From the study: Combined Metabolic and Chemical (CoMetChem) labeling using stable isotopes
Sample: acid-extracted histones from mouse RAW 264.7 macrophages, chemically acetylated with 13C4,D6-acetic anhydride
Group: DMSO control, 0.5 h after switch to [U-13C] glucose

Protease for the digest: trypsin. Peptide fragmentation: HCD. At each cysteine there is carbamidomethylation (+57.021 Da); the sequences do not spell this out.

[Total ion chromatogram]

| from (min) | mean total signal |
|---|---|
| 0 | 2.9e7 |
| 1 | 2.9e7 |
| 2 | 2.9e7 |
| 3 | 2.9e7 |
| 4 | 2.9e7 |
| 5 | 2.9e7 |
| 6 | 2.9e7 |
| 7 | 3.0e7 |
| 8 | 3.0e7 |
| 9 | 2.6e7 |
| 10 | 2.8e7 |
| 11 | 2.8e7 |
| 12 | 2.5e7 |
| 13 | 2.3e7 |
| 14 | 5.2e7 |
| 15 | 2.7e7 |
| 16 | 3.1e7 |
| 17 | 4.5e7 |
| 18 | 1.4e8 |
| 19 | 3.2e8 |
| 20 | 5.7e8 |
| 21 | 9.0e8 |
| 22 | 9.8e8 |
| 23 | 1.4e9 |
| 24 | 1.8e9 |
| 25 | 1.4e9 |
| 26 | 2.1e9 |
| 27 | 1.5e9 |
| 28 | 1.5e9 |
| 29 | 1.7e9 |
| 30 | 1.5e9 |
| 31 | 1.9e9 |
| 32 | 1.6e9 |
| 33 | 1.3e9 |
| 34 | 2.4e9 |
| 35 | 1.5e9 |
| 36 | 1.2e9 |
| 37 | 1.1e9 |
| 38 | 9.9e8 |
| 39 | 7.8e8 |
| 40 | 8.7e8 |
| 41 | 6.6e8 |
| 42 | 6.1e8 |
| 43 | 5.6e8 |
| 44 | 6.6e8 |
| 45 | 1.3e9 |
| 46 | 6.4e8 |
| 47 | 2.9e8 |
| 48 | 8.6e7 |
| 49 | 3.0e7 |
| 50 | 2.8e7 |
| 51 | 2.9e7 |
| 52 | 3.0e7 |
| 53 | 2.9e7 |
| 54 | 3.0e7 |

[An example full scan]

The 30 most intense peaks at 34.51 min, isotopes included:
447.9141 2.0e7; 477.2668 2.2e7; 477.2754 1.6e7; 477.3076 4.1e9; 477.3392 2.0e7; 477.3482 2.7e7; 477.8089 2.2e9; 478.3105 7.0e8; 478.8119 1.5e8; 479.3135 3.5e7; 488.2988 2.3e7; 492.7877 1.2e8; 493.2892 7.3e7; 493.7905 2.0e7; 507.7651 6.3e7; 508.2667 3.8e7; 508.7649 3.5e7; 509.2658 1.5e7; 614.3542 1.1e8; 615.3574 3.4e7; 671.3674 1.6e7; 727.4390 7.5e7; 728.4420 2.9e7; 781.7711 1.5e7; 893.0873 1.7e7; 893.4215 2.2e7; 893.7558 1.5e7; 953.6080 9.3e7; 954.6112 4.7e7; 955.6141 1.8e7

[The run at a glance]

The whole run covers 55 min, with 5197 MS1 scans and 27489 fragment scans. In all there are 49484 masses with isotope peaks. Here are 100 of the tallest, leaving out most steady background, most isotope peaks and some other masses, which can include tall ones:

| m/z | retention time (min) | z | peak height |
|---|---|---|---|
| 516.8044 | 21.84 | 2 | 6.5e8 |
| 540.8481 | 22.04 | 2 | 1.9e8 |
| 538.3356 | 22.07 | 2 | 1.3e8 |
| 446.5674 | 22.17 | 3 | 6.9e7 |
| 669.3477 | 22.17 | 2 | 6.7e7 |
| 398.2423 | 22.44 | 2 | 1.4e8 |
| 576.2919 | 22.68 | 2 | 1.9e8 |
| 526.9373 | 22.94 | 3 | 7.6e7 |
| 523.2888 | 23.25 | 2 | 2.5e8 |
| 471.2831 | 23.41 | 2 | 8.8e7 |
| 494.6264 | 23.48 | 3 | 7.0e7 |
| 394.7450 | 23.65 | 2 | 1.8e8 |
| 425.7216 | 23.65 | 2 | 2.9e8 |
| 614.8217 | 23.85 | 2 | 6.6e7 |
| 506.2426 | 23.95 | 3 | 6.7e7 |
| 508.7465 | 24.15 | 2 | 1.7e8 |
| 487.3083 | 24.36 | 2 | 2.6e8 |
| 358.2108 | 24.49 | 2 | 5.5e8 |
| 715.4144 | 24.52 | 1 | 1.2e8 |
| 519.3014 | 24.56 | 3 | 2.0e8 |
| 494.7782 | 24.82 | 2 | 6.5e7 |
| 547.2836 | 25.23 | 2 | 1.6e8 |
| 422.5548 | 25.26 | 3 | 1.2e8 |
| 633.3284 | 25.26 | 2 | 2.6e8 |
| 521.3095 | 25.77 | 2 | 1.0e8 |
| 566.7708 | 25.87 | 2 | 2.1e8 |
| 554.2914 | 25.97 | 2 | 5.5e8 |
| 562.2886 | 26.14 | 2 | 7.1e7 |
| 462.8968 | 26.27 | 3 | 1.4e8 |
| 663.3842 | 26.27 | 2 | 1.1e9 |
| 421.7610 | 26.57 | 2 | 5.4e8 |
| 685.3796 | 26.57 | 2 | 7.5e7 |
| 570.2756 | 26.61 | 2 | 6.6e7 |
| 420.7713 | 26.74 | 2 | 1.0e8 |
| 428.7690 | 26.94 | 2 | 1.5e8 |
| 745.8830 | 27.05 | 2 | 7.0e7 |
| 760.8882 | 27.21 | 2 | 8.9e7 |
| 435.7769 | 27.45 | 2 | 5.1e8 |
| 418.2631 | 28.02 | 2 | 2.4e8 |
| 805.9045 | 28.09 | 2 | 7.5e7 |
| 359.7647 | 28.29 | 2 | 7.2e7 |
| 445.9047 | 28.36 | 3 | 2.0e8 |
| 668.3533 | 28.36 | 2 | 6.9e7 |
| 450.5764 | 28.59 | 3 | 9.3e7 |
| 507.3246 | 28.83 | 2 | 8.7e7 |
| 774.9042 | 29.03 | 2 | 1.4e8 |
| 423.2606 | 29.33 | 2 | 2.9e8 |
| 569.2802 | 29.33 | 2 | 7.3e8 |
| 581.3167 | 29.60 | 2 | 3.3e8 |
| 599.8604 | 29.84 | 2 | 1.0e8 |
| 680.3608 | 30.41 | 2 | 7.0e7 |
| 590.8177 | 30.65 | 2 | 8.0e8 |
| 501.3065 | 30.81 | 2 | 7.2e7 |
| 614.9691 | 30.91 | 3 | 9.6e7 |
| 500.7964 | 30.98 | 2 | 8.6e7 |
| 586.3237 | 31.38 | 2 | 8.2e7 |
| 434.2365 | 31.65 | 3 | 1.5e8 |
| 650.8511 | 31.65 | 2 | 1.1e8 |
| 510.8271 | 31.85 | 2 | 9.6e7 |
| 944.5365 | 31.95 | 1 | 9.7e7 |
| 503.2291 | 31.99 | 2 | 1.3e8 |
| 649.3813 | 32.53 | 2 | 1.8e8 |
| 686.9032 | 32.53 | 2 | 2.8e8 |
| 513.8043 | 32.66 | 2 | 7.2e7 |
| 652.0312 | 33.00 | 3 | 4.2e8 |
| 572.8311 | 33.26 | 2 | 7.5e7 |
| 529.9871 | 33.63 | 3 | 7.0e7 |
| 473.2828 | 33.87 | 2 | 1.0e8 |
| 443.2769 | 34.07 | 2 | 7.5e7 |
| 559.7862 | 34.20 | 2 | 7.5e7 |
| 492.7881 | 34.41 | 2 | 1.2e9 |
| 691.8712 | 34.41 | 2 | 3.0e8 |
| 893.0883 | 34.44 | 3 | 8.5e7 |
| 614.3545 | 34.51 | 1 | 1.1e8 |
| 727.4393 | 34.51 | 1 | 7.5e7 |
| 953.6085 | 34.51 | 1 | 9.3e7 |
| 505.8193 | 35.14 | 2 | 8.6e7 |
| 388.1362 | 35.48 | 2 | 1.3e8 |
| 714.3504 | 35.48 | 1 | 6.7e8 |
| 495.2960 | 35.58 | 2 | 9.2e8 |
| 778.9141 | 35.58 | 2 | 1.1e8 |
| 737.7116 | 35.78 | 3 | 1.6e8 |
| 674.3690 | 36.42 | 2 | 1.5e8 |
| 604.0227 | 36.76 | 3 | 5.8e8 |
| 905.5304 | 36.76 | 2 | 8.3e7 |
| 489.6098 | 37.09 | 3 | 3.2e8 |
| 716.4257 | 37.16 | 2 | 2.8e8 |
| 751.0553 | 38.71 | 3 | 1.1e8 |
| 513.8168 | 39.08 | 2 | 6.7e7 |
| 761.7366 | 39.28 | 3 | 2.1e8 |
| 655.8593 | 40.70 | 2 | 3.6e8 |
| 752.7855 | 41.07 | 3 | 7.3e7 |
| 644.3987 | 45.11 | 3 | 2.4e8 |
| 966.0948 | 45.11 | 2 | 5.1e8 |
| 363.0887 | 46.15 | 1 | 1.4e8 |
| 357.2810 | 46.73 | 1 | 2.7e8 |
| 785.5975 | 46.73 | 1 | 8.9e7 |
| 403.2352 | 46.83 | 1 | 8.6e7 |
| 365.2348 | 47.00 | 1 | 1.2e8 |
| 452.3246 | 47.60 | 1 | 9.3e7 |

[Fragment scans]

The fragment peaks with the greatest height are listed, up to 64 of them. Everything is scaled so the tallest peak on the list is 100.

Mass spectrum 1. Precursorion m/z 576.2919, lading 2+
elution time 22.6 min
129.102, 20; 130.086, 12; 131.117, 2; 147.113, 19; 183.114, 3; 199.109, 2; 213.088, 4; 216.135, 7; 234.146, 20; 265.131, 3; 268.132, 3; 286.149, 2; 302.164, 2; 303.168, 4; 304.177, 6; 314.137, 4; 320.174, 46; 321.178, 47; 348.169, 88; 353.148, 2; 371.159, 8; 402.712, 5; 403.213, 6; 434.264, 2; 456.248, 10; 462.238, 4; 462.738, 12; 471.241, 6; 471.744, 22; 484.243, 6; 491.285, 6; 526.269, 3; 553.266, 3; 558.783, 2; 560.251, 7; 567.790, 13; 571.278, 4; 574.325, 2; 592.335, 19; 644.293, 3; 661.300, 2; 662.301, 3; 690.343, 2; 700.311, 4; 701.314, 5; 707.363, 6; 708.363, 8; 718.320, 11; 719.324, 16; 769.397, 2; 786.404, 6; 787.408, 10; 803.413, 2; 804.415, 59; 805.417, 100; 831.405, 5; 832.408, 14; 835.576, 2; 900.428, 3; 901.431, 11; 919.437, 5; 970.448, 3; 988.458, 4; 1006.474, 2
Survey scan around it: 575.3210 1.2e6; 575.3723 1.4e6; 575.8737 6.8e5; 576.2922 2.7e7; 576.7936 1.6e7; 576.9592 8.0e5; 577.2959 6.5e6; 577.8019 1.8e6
Fragment matches:
129.10	y(1)-H2O
130.09	y(1)-NH3
147.11	y(1)
183.11	a(2)
213.09	int PD
216.14	y(2)-H2O
234.15	y(2)
303.17	y(3)-H2O
314.14	int PDT
320.17	a(3)
321.18	y(3)
348.17	b(3)
371.16	int PDTG
402.71	y(8)^2
434.26	y(4)
462.24	y(9)-H2O^2
471.24	y(9)^2
484.24	int PDTGI
491.29	y(5)
560.25	b(5)
571.28	int PDTGIS
574.33	y(6)-H2O
592.34	y(6)
661.30	b(6)
700.31	b(7)-H2O
707.36	y(7)
718.32	b(7)
786.40	y(8)-H2O
803.41	a(8)
804.42	y(8)
831.41	b(8)
900.43	b(9)-H2O
Proposed peptide: [Gln->pyro-Glu]-QVHPDTGISSK 0.99
Protein: Histone H2B type 1-F/J/L (H2bc7, P10853) (or a close relative)

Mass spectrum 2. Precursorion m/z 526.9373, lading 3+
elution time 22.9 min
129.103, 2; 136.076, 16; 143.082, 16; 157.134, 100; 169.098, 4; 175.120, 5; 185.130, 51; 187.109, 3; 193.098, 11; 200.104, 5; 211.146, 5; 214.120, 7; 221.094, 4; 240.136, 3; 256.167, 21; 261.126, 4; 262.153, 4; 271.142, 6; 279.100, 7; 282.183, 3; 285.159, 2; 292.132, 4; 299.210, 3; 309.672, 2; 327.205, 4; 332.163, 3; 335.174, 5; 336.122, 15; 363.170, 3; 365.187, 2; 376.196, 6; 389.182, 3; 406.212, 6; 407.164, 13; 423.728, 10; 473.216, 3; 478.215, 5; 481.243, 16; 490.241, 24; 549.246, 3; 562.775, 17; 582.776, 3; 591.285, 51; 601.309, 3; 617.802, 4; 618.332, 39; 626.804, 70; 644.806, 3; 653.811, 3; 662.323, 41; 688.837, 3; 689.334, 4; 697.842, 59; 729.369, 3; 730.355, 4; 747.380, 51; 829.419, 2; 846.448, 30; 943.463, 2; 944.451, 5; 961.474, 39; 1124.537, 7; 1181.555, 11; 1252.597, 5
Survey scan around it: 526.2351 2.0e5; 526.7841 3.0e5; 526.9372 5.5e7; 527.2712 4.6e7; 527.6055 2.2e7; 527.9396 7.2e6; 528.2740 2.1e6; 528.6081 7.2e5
Fragment matches:
136.08	imm. Y
143.08	int AA
157.13	a(2)
175.12	y(1)
185.13	b(2)
193.10	int GY-CO
200.10	int AAG
214.12	int AAA
221.09	int GY
256.17	b(3)
262.15	y(2)
271.14	int AAAG
279.10	int YD
292.13	int AGY
299.21	a(4)
309.67	y(5)^2
327.21	b(4)
336.12	int GYD
363.17	int AAGY
365.19	y(6)-H2O^2
376.20	y(3)
423.73	y(7)^2
473.22	y(4)-NH3
481.24	y(8)^2
490.24	y(4)
562.78	y(9)^2
582.78	y(10)-NH3^2
591.29	y(10)^2
601.31	y(5)-NH3
617.80	y(11)-H2O^2
618.33	b(7)
626.80	y(11)^2
653.81	y(12)-NH3^2
662.32	y(12)^2
688.84	y(13)-H2O^2
689.33	y(13)-NH3^2
697.84	y(13)^2
729.37	y(6)-H2O
730.36	y(6)-NH3
747.38	y(6)
829.42	y(7)-NH3
846.45	y(7)
943.46	b(10)-H2O
944.45	y(8)-NH3
961.47	b(10)
1124.54	y(9)
1181.56	y(10)
1252.60	y(11)
Proposed peptide: ALAAAGYDVEKNNSR 0.99
Protein: Histone H1.3 (H1-3, P43277) (or a close relative)

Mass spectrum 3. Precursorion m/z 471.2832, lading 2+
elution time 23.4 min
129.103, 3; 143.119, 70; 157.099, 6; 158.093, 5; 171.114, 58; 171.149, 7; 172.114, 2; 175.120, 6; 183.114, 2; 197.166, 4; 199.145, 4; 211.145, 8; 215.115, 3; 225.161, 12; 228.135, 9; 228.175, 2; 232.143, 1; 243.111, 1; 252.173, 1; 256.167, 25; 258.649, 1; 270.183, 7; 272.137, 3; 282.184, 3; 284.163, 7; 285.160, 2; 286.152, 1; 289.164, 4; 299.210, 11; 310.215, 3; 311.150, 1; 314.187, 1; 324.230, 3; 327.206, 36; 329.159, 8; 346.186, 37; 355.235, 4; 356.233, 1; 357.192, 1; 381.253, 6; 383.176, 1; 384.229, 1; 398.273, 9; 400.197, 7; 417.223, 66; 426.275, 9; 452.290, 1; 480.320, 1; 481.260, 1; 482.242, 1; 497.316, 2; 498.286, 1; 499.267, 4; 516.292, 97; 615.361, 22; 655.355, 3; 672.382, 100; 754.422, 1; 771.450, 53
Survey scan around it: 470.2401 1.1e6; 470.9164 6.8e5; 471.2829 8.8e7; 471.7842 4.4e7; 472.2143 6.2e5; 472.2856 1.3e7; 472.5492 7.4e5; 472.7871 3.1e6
Fragment matches:
129.10	int VG-CO
143.12	a(2)
157.10	int VG
158.09	y(1)-NH3
171.11	b(2)
171.15	int VV-CO
175.12	y(1)
199.15	int VV
215.12	y(2)-NH3
228.14	int VAG
232.14	y(2)
243.11	int AGGG
252.17	b(3)-H2O
256.17	int VVG
258.65	y(6)^2
270.18	b(3)
272.14	y(3)-NH3
285.16	int VAGG
289.16	y(3)
299.21	a(4)
327.21	b(4)
329.16	y(4)-NH3
346.19	y(4)
355.24	int VVGV
400.20	y(5)-NH3
417.22	y(5)
426.28	b(5)
499.27	y(6)-NH3
516.29	y(6)
615.36	y(7)
655.36	y(8)-NH3
672.38	y(8)
754.42	y(9)-NH3
771.45	y(9)
Proposed peptide: AVVGVVAGGGR 0.99
Protein: Large ribosomal subunit protein uL2 (Rpl8, P62918)

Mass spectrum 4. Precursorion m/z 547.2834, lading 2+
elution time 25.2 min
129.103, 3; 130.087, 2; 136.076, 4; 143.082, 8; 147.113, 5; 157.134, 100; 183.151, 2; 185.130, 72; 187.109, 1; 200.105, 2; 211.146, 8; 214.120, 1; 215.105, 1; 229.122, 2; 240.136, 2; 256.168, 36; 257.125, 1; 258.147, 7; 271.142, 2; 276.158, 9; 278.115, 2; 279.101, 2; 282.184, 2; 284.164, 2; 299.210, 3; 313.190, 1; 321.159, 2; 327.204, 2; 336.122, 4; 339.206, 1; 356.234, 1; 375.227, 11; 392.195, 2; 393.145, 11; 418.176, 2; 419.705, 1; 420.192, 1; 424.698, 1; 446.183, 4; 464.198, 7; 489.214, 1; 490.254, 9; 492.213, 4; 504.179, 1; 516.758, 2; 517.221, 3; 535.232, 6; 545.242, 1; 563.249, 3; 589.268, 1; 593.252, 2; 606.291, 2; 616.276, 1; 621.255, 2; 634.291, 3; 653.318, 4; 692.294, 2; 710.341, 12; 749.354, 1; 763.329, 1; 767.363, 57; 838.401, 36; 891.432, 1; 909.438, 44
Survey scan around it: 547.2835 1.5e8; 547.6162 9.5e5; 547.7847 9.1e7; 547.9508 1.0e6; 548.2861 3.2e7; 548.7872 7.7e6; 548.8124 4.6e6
Fragment matches:
129.10	y(1)-H2O
130.09	y(1)-NH3
136.08	imm. Y
143.08	int AA
147.11	y(1)
157.13	a(2)
185.13	b(2)
187.11	int DV-CO
200.11	int AAG
215.11	int DV
229.12	int VE
256.17	b(3)
257.13	int AAGG
258.15	y(2)-H2O
276.16	y(2)
278.12	int GGY
279.10	int YD
299.21	a(4)
313.19	int LAAG
327.20	b(4)
336.12	int GYD
375.23	y(3)
393.15	int GGYD
419.71	y(8)^2
490.25	y(4)
653.32	y(5)
710.34	y(6)
749.35	y(7)-H2O
767.36	y(7)
838.40	y(8)
891.43	y(9)-H2O
909.44	y(9)
Proposed peptide: ALAAGGYDVEK 0.99
Protein: Histone H1.5 (H1-5, P43276)

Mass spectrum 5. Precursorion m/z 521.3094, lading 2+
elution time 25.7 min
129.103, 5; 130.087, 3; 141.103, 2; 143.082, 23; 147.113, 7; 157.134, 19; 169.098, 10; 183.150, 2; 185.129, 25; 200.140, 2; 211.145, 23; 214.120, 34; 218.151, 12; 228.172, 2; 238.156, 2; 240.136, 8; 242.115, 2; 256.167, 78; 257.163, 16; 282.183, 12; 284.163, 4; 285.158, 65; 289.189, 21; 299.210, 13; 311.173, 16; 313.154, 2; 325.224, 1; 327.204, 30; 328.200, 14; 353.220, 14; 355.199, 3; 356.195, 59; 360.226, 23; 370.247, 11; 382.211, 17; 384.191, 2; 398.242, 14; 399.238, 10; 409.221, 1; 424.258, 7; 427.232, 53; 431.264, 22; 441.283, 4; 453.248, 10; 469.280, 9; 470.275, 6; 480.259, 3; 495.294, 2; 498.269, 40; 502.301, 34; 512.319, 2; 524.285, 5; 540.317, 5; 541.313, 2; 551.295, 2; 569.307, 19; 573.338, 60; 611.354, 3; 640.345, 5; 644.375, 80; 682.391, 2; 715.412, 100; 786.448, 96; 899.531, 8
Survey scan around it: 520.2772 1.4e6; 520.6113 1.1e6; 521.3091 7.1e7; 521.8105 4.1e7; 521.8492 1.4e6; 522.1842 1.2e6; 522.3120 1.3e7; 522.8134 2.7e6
Fragment matches:
129.10	y(1)-H2O
130.09	y(1)-NH3
143.08	b(2)
147.11	y(1)
157.13	int AI-CO
185.13	int AI
200.14	y(2)-H2O
214.12	int AAA
218.15	y(2)
228.17	a(3)
238.16	b(3)-H2O
256.17	b(3)
285.16	int AAAA
289.19	y(3)
299.21	a(4)
327.20	b(4)
360.23	y(4)
370.25	a(5)
398.24	b(5)
431.26	y(5)
441.28	a(6)
469.28	b(6)
502.30	y(6)
512.32	a(7)
540.32	b(7)
573.34	y(7)
611.35	b(8)
644.38	y(8)
682.39	b(9)
715.41	y(9)
786.45	y(10)
899.53	y(11)
Proposed peptide: AAIAAAAAAAAAK 0.99
Protein: Large ribosomal subunit protein eL14 (Rpl14, Q9CR57)

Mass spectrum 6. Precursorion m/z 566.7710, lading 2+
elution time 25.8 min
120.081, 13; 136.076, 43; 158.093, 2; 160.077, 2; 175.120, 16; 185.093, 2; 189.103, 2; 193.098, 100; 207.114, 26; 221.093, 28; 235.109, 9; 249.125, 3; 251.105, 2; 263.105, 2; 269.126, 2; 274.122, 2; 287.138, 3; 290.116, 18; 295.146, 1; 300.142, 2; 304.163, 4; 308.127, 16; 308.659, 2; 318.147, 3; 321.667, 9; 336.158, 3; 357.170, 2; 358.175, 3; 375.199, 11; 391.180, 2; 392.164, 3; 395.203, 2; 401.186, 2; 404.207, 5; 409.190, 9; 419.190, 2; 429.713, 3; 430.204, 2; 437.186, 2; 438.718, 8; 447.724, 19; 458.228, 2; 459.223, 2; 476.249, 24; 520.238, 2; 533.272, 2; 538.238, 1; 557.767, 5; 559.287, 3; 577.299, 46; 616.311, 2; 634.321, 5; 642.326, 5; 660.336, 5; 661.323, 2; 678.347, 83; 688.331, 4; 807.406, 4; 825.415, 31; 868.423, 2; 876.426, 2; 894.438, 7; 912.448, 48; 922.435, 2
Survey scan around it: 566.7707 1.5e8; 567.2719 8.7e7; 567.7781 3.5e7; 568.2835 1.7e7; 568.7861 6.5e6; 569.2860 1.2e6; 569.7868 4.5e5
Fragment matches:
120.08	imm. F
136.08	imm. Y
158.09	y(1)-NH3
175.12	y(1)
193.10	a(2)
207.11	int SF-CO
221.09	b(2)
235.11	int SF
249.13	int FT
251.11	int YS
287.14	y(2)-NH3
290.12	b(3)-H2O
304.16	y(2)
308.13	b(3)
318.15	int SFT-H2O
336.16	int SFT
358.18	y(3)-NH3
375.20	y(3)
404.21	y(7)-H2O^2
437.19	b(4)-H2O
447.72	y(8)-H2O^2
459.22	y(4)-NH3
476.25	y(4)
538.24	b(5)-H2O
557.77	parent-H2O^2
559.29	y(5)-H2O
577.30	y(5)
660.34	y(6)-H2O
661.32	y(6)-NH3
678.35	y(6)
807.41	y(7)-H2O
825.42	y(7)
894.44	y(8)-H2O
912.45	y(8)
Proposed peptide: GYSFTTTAER 0.99
Protein: Actin, cytoplasmic 2 (Actg1, P63260) (or a close relative)

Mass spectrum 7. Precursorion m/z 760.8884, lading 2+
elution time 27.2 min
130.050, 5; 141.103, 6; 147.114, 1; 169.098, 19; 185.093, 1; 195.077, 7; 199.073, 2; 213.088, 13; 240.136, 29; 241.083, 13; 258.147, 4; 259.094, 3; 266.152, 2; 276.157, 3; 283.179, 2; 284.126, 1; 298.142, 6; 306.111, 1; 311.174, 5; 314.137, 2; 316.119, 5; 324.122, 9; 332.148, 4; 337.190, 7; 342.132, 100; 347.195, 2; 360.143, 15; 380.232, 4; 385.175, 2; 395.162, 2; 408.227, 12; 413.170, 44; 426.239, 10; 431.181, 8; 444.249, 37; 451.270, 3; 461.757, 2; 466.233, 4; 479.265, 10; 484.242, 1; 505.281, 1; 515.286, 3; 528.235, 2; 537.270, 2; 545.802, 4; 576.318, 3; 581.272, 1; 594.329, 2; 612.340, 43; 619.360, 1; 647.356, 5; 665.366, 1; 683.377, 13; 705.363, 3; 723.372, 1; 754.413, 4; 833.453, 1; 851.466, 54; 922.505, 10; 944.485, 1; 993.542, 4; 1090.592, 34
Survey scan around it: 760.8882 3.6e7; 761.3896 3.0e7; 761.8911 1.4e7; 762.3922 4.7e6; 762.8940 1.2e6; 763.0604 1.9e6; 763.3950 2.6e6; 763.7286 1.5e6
Fragment matches:
130.05	b(1)
141.10	int AP-CO
147.11	y(1)
169.10	int AP
240.14	int APA
241.08	b(2)-H2O
258.15	y(2)-H2O
259.09	b(2)
266.15	int PAP
276.16	y(2)
298.14	int PAE
311.17	int APAA
332.15	a(3)
337.19	int PAAP
342.13	b(3)-H2O
347.20	y(3)
360.14	b(3)
408.23	int PAAPA
413.17	b(4)-H2O
426.24	y(9)^2
431.18	b(4)
444.25	y(4)
461.76	y(10)^2
466.23	int PAPAE
479.27	int PAAPAA
505.28	int PAAPAP
515.29	y(5)
528.24	b(5)
545.80	y(12)^2
594.33	y(6)-H2O
612.34	y(6)
665.37	y(7)-H2O
683.38	y(7)
754.41	y(8)
833.45	y(9)-H2O
851.47	y(9)
922.51	y(10)
993.54	y(11)
1090.59	y(12)
Proposed peptide: [Acetyl]-SETAPAAPAAPAPAEK 0.99
Protein: Histone H1.4 (H1-4, P43274)

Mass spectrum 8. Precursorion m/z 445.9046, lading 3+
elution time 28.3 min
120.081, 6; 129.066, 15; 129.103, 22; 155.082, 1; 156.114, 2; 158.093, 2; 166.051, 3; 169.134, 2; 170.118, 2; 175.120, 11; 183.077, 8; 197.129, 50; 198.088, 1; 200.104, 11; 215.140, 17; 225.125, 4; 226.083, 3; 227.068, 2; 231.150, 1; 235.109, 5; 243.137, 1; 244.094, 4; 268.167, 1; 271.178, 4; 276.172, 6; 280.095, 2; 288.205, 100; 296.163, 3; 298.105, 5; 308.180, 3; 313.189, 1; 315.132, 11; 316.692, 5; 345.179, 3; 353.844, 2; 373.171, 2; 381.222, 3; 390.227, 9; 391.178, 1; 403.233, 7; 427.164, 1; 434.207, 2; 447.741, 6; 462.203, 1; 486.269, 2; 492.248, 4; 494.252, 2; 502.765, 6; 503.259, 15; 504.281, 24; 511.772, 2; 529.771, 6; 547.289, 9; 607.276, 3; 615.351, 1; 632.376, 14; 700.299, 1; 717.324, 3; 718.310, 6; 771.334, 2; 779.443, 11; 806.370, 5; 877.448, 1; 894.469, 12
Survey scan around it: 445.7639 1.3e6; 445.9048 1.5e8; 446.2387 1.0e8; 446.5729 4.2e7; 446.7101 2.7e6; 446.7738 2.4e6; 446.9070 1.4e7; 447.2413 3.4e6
Fragment matches:
120.08	imm. F
158.09	y(1)-NH3
175.12	y(1)
200.10	int AQ
215.14	a(2)
225.13	b(2)-H2O
243.14	b(2)
244.09	int QD
271.18	y(2)-NH3
276.17	int FK
288.21	y(2)
296.16	b(3)-H2O
308.18	y(5)-NH3^2
313.19	int IAQ
315.13	int AQD
316.69	y(5)^2
345.18	int KTD
381.22	y(6)-H2O^2
390.23	y(6)^2
403.23	y(3)
447.74	y(7)^2
462.20	int AQDF
486.27	y(4)-H2O
492.25	int DFKT
502.77	y(8)-H2O^2
503.26	y(8)-NH3^2
504.28	y(4)
511.77	y(8)^2
547.29	y(9)^2
615.35	y(5)-NH3
632.38	y(5)
779.44	y(6)
877.45	y(7)-NH3
894.47	y(7)
Proposed peptide: EIAQDFKTDLR 0.99
Protein: Histone H3.3 (H3-3a, P84244) (or a close relative)

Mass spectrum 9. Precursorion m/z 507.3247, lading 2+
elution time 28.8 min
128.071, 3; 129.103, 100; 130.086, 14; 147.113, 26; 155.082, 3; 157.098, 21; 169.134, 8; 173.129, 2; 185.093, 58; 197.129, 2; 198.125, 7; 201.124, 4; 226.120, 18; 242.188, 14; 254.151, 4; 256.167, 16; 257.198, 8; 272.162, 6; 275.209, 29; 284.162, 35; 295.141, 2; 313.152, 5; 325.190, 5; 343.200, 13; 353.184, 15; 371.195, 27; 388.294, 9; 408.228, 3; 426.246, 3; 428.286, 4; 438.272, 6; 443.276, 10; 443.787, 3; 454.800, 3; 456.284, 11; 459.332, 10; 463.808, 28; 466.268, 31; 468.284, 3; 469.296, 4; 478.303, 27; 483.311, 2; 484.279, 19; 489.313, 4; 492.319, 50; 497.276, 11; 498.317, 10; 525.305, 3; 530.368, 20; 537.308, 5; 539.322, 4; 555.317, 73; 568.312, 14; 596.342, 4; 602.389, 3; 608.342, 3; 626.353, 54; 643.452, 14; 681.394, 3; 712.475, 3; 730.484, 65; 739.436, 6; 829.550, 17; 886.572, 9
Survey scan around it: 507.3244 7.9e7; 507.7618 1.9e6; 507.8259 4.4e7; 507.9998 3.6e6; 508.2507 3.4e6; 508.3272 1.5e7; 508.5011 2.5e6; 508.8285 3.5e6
Fragment matches:
129.10	y(1)-H2O
130.09	y(1)-NH3
147.11	y(1)
254.15	b(3)-H2O
257.20	y(2)-H2O
272.16	b(3)
275.21	y(2)
388.29	y(3)
468.28	b(5)
498.32	parent-H2O^2
525.31	b(6)
608.34	b(7)-H2O
626.35	b(7)
739.44	b(8)
Proposed peptide: VATVPGTLKK 0.98
Protein: Large ribosomal subunit protein uL30 (Rpl7, P14148)

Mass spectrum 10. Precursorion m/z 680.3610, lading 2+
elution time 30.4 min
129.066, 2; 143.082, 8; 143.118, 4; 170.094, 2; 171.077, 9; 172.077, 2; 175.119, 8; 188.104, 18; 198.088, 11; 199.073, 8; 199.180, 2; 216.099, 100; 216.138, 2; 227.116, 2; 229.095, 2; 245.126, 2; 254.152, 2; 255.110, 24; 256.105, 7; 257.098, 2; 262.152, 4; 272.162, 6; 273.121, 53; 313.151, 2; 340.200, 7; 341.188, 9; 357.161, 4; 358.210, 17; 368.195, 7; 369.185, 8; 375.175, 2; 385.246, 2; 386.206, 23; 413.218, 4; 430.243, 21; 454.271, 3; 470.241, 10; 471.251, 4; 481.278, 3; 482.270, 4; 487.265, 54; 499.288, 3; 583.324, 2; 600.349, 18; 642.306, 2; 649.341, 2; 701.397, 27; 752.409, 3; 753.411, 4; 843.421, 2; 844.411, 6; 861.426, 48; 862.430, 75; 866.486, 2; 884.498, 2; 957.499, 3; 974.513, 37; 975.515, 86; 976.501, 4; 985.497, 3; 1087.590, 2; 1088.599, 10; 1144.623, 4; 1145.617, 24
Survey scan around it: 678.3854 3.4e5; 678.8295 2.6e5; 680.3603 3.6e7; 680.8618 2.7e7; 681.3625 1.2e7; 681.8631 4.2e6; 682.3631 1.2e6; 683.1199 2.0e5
Fragment matches:
175.12	y(1)
188.10	a(2)
198.09	b(2)-H2O
199.07	b(2)-NH3
216.10	b(2)
245.13	a(3)
254.15	int TGI-H2O
255.11	b(3)-H2O
262.15	y(2)
272.16	int TGI
273.12	b(3)
313.15	int GPAS
358.21	a(4)
368.20	b(4)-H2O
385.25	int TGII
386.21	b(4)
413.22	y(4)-NH3
430.24	y(4)
470.24	y(5)-NH3
481.28	b(5)-H2O
487.27	y(5)
499.29	b(5)
583.32	y(6)-NH3
600.35	y(6)
701.40	y(7)
843.42	y(8)-H2O
861.43	y(8)
974.51	y(9)
1087.59	y(10)
1144.62	y(11)
Proposed peptide: NTGIICTIGPASR 0.99
Protein: Pyruvate kinase PKM (Pkm, P52480)

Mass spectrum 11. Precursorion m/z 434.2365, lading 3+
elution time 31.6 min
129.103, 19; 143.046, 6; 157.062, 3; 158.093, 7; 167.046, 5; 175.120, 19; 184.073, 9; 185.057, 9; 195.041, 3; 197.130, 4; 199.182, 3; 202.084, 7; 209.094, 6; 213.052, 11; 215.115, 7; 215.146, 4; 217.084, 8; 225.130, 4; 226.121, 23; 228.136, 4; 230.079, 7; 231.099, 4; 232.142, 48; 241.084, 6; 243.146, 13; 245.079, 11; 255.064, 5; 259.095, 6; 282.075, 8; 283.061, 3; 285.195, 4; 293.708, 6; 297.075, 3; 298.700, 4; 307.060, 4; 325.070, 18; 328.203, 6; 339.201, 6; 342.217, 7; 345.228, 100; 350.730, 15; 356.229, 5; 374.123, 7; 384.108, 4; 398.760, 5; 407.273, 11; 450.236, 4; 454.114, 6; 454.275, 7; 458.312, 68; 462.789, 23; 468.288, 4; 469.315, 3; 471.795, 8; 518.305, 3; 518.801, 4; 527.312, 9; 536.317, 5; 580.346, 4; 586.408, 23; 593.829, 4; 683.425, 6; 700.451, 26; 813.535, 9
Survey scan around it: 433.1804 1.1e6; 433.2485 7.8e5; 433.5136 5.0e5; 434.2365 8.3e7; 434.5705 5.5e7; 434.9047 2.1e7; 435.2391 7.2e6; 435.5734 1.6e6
Fragment matches:
158.09	y(1)-NH3
175.12	y(1)
202.08	a(2)
213.05	b(2)-NH3
215.12	y(2)-NH3
217.08	int DE-CO
228.14	int LN
230.08	b(2)
231.10	int EE-CO
232.14	y(2)
241.08	int EE-H2O
243.15	int NK
245.08	int DE
259.10	int EE
285.20	y(5)-NH3^2
293.71	y(5)^2
328.20	y(3)-NH3
342.22	y(6)-NH3^2
345.23	y(3)
350.73	y(6)^2
374.12	int DEE
398.76	y(7)-NH3^2
407.27	y(7)^2
458.31	y(4)
462.79	y(8)-H2O^2
469.32	int LNKL
471.80	y(8)^2
527.31	y(9)-H2O^2
536.32	y(9)^2
586.41	y(5)
593.83	y(10)^2
683.43	y(6)-NH3
700.45	y(6)
813.54	y(7)
Proposed peptide: NDEELNKLLGR 0.99
Protein: Histone H2A type 1-B (H2ac4, C0HKE1) (or a close relative)

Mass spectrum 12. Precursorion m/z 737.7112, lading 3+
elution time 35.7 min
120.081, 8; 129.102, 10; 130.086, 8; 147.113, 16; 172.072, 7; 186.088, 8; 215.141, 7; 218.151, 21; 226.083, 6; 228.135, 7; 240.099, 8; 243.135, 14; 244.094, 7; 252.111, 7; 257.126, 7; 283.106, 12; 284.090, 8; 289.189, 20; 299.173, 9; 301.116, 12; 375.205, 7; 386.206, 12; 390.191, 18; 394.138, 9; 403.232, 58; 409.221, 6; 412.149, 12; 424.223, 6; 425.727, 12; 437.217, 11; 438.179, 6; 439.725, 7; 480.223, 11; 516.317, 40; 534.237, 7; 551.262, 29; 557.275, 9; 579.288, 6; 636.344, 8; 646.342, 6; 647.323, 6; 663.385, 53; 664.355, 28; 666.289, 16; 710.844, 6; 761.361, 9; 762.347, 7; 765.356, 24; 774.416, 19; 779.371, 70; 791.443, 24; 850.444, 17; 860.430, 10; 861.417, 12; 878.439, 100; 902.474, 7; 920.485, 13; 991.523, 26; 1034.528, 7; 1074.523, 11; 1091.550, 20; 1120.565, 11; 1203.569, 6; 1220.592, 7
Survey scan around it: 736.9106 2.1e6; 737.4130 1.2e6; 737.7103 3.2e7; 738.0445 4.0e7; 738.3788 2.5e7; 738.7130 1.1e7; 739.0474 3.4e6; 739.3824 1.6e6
Fragment matches:
120.08	imm. F
129.10	y(1)-H2O
130.09	y(1)-NH3
147.11	y(1)
172.07	int GN
186.09	int NA
215.14	int LE-CO
218.15	y(2)
226.08	int NE-H2O
228.14	int NI
243.14	int LE
244.09	int NE
252.11	int HN
257.13	int NAA
283.11	int EGN-H2O
289.19	y(3)
299.17	int INA
301.12	int EGN
375.21	int FIN
386.21	y(4)-NH3
390.19	b(7)^2
403.23	y(4)
409.22	a(4)
437.22	b(4)
439.73	b(8)^2
480.22	int HNID
516.32	y(5)
534.24	b(5)-NH3
551.26	b(5)
646.34	b(6)-H2O
647.32	b(6)-NH3
663.39	y(6)
710.84	b(13)^2
761.36	b(7)-H2O
762.35	b(7)-NH3
774.42	y(7)-NH3
779.37	b(7)
791.44	y(7)
850.44	a(8)
860.43	b(8)-H2O
861.42	b(8)-NH3
878.44	b(8)
902.47	y(8)-H2O
920.49	y(8)
991.52	b(9)
1034.53	y(9)
1074.52	y(10)-NH3
1091.55	y(10)
1120.57	b(10)
1203.57	y(11)-NH3
1220.59	y(11)
Proposed peptide: LGEHNIDVLEGNEQFINAAK 0.99
Protein: Trypsin (P00761, Sus scrofa), a common contaminant

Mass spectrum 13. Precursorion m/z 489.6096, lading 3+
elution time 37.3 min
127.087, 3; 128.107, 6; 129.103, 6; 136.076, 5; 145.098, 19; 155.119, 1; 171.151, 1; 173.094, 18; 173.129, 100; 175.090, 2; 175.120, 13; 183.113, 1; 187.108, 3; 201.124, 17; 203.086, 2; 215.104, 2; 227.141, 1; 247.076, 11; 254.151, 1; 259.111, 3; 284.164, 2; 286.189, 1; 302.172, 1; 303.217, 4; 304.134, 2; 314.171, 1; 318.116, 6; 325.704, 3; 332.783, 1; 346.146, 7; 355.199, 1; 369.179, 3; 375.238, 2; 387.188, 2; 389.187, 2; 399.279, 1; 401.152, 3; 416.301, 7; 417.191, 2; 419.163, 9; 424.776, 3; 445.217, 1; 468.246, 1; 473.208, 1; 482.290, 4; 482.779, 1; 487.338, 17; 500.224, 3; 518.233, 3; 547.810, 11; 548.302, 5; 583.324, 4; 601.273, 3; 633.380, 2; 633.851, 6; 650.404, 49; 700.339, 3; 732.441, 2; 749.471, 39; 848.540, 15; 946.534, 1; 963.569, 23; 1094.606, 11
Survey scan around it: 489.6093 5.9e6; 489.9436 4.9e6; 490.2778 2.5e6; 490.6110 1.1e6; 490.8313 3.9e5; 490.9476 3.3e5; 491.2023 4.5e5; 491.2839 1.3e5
Fragment matches:
136.08	imm. Y
145.10	int TA-CO
173.09	int TA
173.13	a(2)
175.09	int AM-CO
175.12	y(1)
183.11	b(2)-H2O
187.11	int DV-CO
201.12	b(2)
203.09	int AM
215.10	int DV
247.08	int MD
284.16	b(3)-H2O
286.19	y(2)-NH3
302.17	b(3)
303.22	y(2)
304.13	int TAM
314.17	int DVV
318.12	int AMD
325.70	y(5)^2
346.15	int MDV
355.20	b(4)-H2O
375.24	y(6)^2
399.28	y(3)-NH3
416.30	y(3)
419.16	int TAMD
424.78	y(7)^2
445.22	int MDVV
482.29	y(8)^2
487.34	y(4)
547.81	y(9)^2
583.32	y(10)^2
601.27	b(6)-H2O
633.38	y(5)-NH3
633.85	y(11)^2
650.40	y(5)
700.34	b(7)-H2O
732.44	y(6)-NH3
749.47	y(6)
848.54	y(7)
946.53	y(8)-NH3
963.57	y(8)
1094.61	y(9)
Proposed peptide: TVTAMDVVYALKR 0.99
Protein: Histone H4 (H4c1, P62806)

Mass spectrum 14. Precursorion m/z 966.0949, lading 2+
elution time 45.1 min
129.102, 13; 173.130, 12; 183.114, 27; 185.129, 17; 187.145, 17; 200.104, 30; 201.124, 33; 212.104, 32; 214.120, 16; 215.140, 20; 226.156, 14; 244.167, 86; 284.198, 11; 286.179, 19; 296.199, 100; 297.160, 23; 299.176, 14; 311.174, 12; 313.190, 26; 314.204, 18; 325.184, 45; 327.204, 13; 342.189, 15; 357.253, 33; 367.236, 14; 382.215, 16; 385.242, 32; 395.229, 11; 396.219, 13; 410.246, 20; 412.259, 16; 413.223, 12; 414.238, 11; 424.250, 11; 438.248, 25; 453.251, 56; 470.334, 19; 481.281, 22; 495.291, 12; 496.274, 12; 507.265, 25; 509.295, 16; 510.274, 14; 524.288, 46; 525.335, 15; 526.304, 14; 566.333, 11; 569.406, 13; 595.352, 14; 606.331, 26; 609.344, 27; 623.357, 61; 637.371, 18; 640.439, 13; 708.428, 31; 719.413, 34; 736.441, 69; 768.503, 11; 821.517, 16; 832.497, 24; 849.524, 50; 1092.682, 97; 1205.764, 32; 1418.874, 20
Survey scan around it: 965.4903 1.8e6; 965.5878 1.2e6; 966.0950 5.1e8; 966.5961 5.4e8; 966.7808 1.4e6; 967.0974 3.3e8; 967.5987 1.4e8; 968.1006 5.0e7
Fragment matches:
129.10	y(1)-H2O
173.13	a(2)
183.11	b(2)-H2O
201.12	b(2)
214.12	int GGV
226.16	y(2)-H2O
244.17	y(2)
284.20	int AVL
286.18	int TIA
296.20	b(3)-H2O
313.19	int IAQ
314.20	b(3)
327.20	int GGVL
357.25	y(3)
367.24	b(4)-H2O
385.24	b(4)
412.26	int IQAV
414.24	int TIAQ
470.33	y(4)
495.29	b(5)-H2O
496.27	b(5)-NH3
524.29	int PNIQA
569.41	y(5)
609.34	b(7)-H2O
623.36	int PNIQAV
640.44	y(6)
768.50	y(7)
1092.68	y(10)
1205.76	y(11)
1418.87	y(14)
Proposed peptide: VTIAQGGVLPNIQAVLLPK 0.99
Protein: Histone H2A type 2-A (Hist2h2aa1, Q6GSS7) (or a close relative)

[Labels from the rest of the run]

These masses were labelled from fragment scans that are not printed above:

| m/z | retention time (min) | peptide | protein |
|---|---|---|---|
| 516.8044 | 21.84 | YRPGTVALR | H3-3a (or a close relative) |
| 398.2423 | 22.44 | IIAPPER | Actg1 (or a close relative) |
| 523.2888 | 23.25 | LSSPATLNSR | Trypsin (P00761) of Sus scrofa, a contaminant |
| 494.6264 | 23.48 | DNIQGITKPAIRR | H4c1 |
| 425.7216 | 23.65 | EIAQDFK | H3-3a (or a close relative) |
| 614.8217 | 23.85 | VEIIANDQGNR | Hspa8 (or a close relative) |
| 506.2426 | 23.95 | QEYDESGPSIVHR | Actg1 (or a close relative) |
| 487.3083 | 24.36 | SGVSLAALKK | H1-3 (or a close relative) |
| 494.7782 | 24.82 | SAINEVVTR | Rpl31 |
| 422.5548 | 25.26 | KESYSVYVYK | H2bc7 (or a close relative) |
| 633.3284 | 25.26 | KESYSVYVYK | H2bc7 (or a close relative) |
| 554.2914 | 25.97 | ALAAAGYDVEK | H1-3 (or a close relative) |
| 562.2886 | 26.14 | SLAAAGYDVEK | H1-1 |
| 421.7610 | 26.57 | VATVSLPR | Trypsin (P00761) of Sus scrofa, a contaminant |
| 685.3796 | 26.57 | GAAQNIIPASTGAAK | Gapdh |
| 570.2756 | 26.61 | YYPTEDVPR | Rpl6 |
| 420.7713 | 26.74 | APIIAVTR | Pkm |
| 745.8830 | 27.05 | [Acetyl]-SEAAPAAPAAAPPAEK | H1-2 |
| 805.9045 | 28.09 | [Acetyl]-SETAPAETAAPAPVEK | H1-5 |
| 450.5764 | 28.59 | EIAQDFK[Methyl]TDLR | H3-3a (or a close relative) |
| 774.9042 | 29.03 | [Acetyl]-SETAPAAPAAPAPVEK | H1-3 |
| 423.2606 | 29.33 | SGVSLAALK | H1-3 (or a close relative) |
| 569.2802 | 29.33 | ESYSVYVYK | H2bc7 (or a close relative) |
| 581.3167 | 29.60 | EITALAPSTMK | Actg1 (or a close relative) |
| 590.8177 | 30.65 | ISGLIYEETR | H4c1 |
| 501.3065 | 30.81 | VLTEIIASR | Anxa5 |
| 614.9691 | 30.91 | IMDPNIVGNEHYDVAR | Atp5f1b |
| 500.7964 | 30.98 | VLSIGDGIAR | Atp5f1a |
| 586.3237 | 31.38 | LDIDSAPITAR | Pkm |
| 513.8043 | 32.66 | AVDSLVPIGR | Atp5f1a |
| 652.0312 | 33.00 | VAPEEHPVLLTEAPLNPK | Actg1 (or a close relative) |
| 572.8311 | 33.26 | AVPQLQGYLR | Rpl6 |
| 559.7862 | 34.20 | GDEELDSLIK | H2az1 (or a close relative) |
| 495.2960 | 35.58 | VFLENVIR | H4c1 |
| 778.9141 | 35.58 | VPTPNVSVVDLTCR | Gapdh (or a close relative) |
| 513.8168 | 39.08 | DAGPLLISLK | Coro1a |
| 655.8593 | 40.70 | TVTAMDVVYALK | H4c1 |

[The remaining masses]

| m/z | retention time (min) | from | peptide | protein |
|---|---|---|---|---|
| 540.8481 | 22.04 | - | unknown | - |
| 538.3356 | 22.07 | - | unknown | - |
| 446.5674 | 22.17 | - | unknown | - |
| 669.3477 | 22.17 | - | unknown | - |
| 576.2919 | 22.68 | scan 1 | [Gln->pyro-Glu]-QVHPDTGISSK | H2bc7 (or a close relative) |
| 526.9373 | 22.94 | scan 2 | ALAAAGYDVEKNNSR | H1-3 (or a close relative) |
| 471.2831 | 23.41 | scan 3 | AVVGVVAGGGR | Rpl8 |
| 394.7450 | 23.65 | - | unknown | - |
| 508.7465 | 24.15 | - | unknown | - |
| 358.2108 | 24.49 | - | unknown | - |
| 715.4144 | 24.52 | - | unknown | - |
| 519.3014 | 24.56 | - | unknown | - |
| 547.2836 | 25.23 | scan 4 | ALAAGGYDVEK | H1-5 |
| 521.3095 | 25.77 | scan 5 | AAIAAAAAAAAAK | Rpl14 |
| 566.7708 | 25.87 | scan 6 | GYSFTTTAER | Actg1 (or a close relative) |
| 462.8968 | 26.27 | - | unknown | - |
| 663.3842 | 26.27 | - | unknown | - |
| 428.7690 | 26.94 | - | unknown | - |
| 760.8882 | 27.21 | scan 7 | [Acetyl]-SETAPAAPAAPAPAEK | H1-4 |
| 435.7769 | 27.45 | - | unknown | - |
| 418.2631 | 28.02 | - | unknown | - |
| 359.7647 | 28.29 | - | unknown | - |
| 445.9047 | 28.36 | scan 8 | EIAQDFKTDLR | H3-3a (or a close relative) |
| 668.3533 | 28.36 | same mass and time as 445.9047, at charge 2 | EIAQDFKTDLR | H3-3a (or a close relative) |
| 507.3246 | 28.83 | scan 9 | VATVPGTLKK | Rpl7 |
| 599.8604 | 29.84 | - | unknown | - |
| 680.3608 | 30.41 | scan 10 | NTGIICTIGPASR | Pkm |
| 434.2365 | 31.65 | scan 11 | NDEELNKLLGR | H2ac4 (or a close relative) |
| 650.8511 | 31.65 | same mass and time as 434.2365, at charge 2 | NDEELNKLLGR | H2ac4 (or a close relative) |
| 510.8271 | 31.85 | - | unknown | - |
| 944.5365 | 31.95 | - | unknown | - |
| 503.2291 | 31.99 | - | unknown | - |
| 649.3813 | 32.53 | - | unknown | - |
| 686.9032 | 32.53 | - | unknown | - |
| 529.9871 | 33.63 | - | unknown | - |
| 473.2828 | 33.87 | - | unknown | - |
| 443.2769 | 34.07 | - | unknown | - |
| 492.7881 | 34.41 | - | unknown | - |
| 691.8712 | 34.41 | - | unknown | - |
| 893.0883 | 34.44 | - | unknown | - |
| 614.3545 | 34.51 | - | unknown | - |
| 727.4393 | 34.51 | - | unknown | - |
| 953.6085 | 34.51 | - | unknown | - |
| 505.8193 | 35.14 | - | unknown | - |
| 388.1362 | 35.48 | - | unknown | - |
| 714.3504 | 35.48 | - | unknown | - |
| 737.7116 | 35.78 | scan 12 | LGEHNIDVLEGNEQFINAAK | Trypsin (P00761) of Sus scrofa, a contaminant |
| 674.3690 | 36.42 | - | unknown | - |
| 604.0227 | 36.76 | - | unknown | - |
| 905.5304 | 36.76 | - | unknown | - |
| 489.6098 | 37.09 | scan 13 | TVTAMDVVYALKR | H4c1 |
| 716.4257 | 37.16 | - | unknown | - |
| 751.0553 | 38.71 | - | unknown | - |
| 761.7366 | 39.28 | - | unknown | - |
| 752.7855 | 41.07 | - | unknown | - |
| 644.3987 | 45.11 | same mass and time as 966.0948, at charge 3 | VTIAQGGVLPNIQAVLLPK | Hist2h2aa1 (or a close relative) |
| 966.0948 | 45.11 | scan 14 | VTIAQGGVLPNIQAVLLPK | Hist2h2aa1 (or a close relative) |
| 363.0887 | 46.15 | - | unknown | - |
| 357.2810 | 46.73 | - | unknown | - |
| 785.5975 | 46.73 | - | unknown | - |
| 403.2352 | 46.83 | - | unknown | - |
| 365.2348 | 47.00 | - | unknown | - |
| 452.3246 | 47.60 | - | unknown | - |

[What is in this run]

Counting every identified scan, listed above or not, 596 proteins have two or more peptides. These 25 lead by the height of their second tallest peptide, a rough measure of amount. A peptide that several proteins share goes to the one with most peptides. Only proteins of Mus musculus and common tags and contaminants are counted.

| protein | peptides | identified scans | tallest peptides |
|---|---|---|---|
| Histone H2A type 2-A (Hist2h2aa1, Q6GSS7) (or a close relative) | 13 | 62 | 2.9e9 1.2e9 5.1e8 |
| Histone H4 (H4c1, P62806) | 21 | 86 | 2.1e9 9.2e8 8.0e8 |
| Histone H2B type 1-F/J/L (H2bc7, P10853) (or a close relative) | 18 | 90 | 4.1e9 7.3e8 2.6e8 |
| Histone H3.3 (H3-3a, P84244) (or a close relative) | 15 | 56 | 7.7e8 6.5e8 2.9e8 |
| Actin, cytoplasmic 2 (Actg1, P63260) | 29 | 125 | 4.7e8 4.2e8 3.3e8 |
| Histone H1.3 (H1-3, P43277) | 13 | 50 | 5.5e8 3.2e8 2.9e8 |
| Trypsin (P00761, Sus scrofa), a common contaminant | 6 | 39 | 5.4e8 2.5e8 1.6e8 |
| Elongation factor 1-alpha 1 (Eef1a1, P10126) | 20 | 65 | 2.1e8 1.7e8 9.6e7 |
| Histone H1.5 (H1-5, P43276) | 12 | 38 | 1.6e8 1.1e8 7.5e7 |
| Histone H1.4 (H1-4, P43274) | 5 | 21 | 1.4e8 8.9e7 1.6e7 |
| Pyruvate kinase PKM (Pkm, P52480) | 32 | 101 | 1.0e8 8.2e7 7.0e7 |
| Glyceraldehyde-3-phosphate dehydrogenase (Gapdh, P16858) | 22 | 72 | 1.1e8 7.5e7 6.8e7 |
| Histone H2A.Z (H2az1, P0C0S6) (or a close relative) | 3 | 11 | 9.3e7 7.5e7 1.0e7 |
| ATP synthase F(1) complex subunit alpha, mitochondrial (Atp5f1a, Q03265) | 29 | 79 | 8.6e7 7.2e7 5.9e7 |
| Heat shock cognate 71 kDa protein (Hspa8, P63017) | 33 | 111 | 6.9e7 6.6e7 6.1e7 |
| Large ribosomal subunit protein eL6 (Rpl6, P47911) | 12 | 38 | 7.5e7 6.6e7 5.4e7 |
| Annexin A5 (Anxa5, P48036) | 19 | 53 | 7.2e7 6.4e7 3.9e7 |
| ATP synthase F(1) complex catalytic subunit beta, mitochondrial (Atp5f1b, P56480) | 22 | 81 | 9.6e7 6.2e7 5.0e7 |
| Histone H1.1 (H1-1, P43275) | 9 | 32 | 7.1e7 5.8e7 4.0e7 |
| Nucleolin (Ncl, P09405) | 29 | 83 | 5.9e7 5.7e7 5.7e7 |
| Large ribosomal subunit protein eL13 (Rpl13, P47963) | 12 | 36 | 5.7e7 5.3e7 4.9e7 |
| Galectin-1 (Lgals1, P16045) | 8 | 29 | 6.3e7 5.3e7 5.1e7 |
| Small ribosomal subunit protein eS4 (Rps4x, P62702) | 20 | 53 | 5.7e7 5.2e7 3.5e7 |
| Alpha-2-HS-glycoprotein (AHSG, P12763, Bos taurus), a common contaminant | 8 | 32 | 5.1e7 5.0e7 3.7e7 |
| Vimentin (Vim, P20152) | 38 | 107 | 6.2e7 4.9e7 3.8e7 |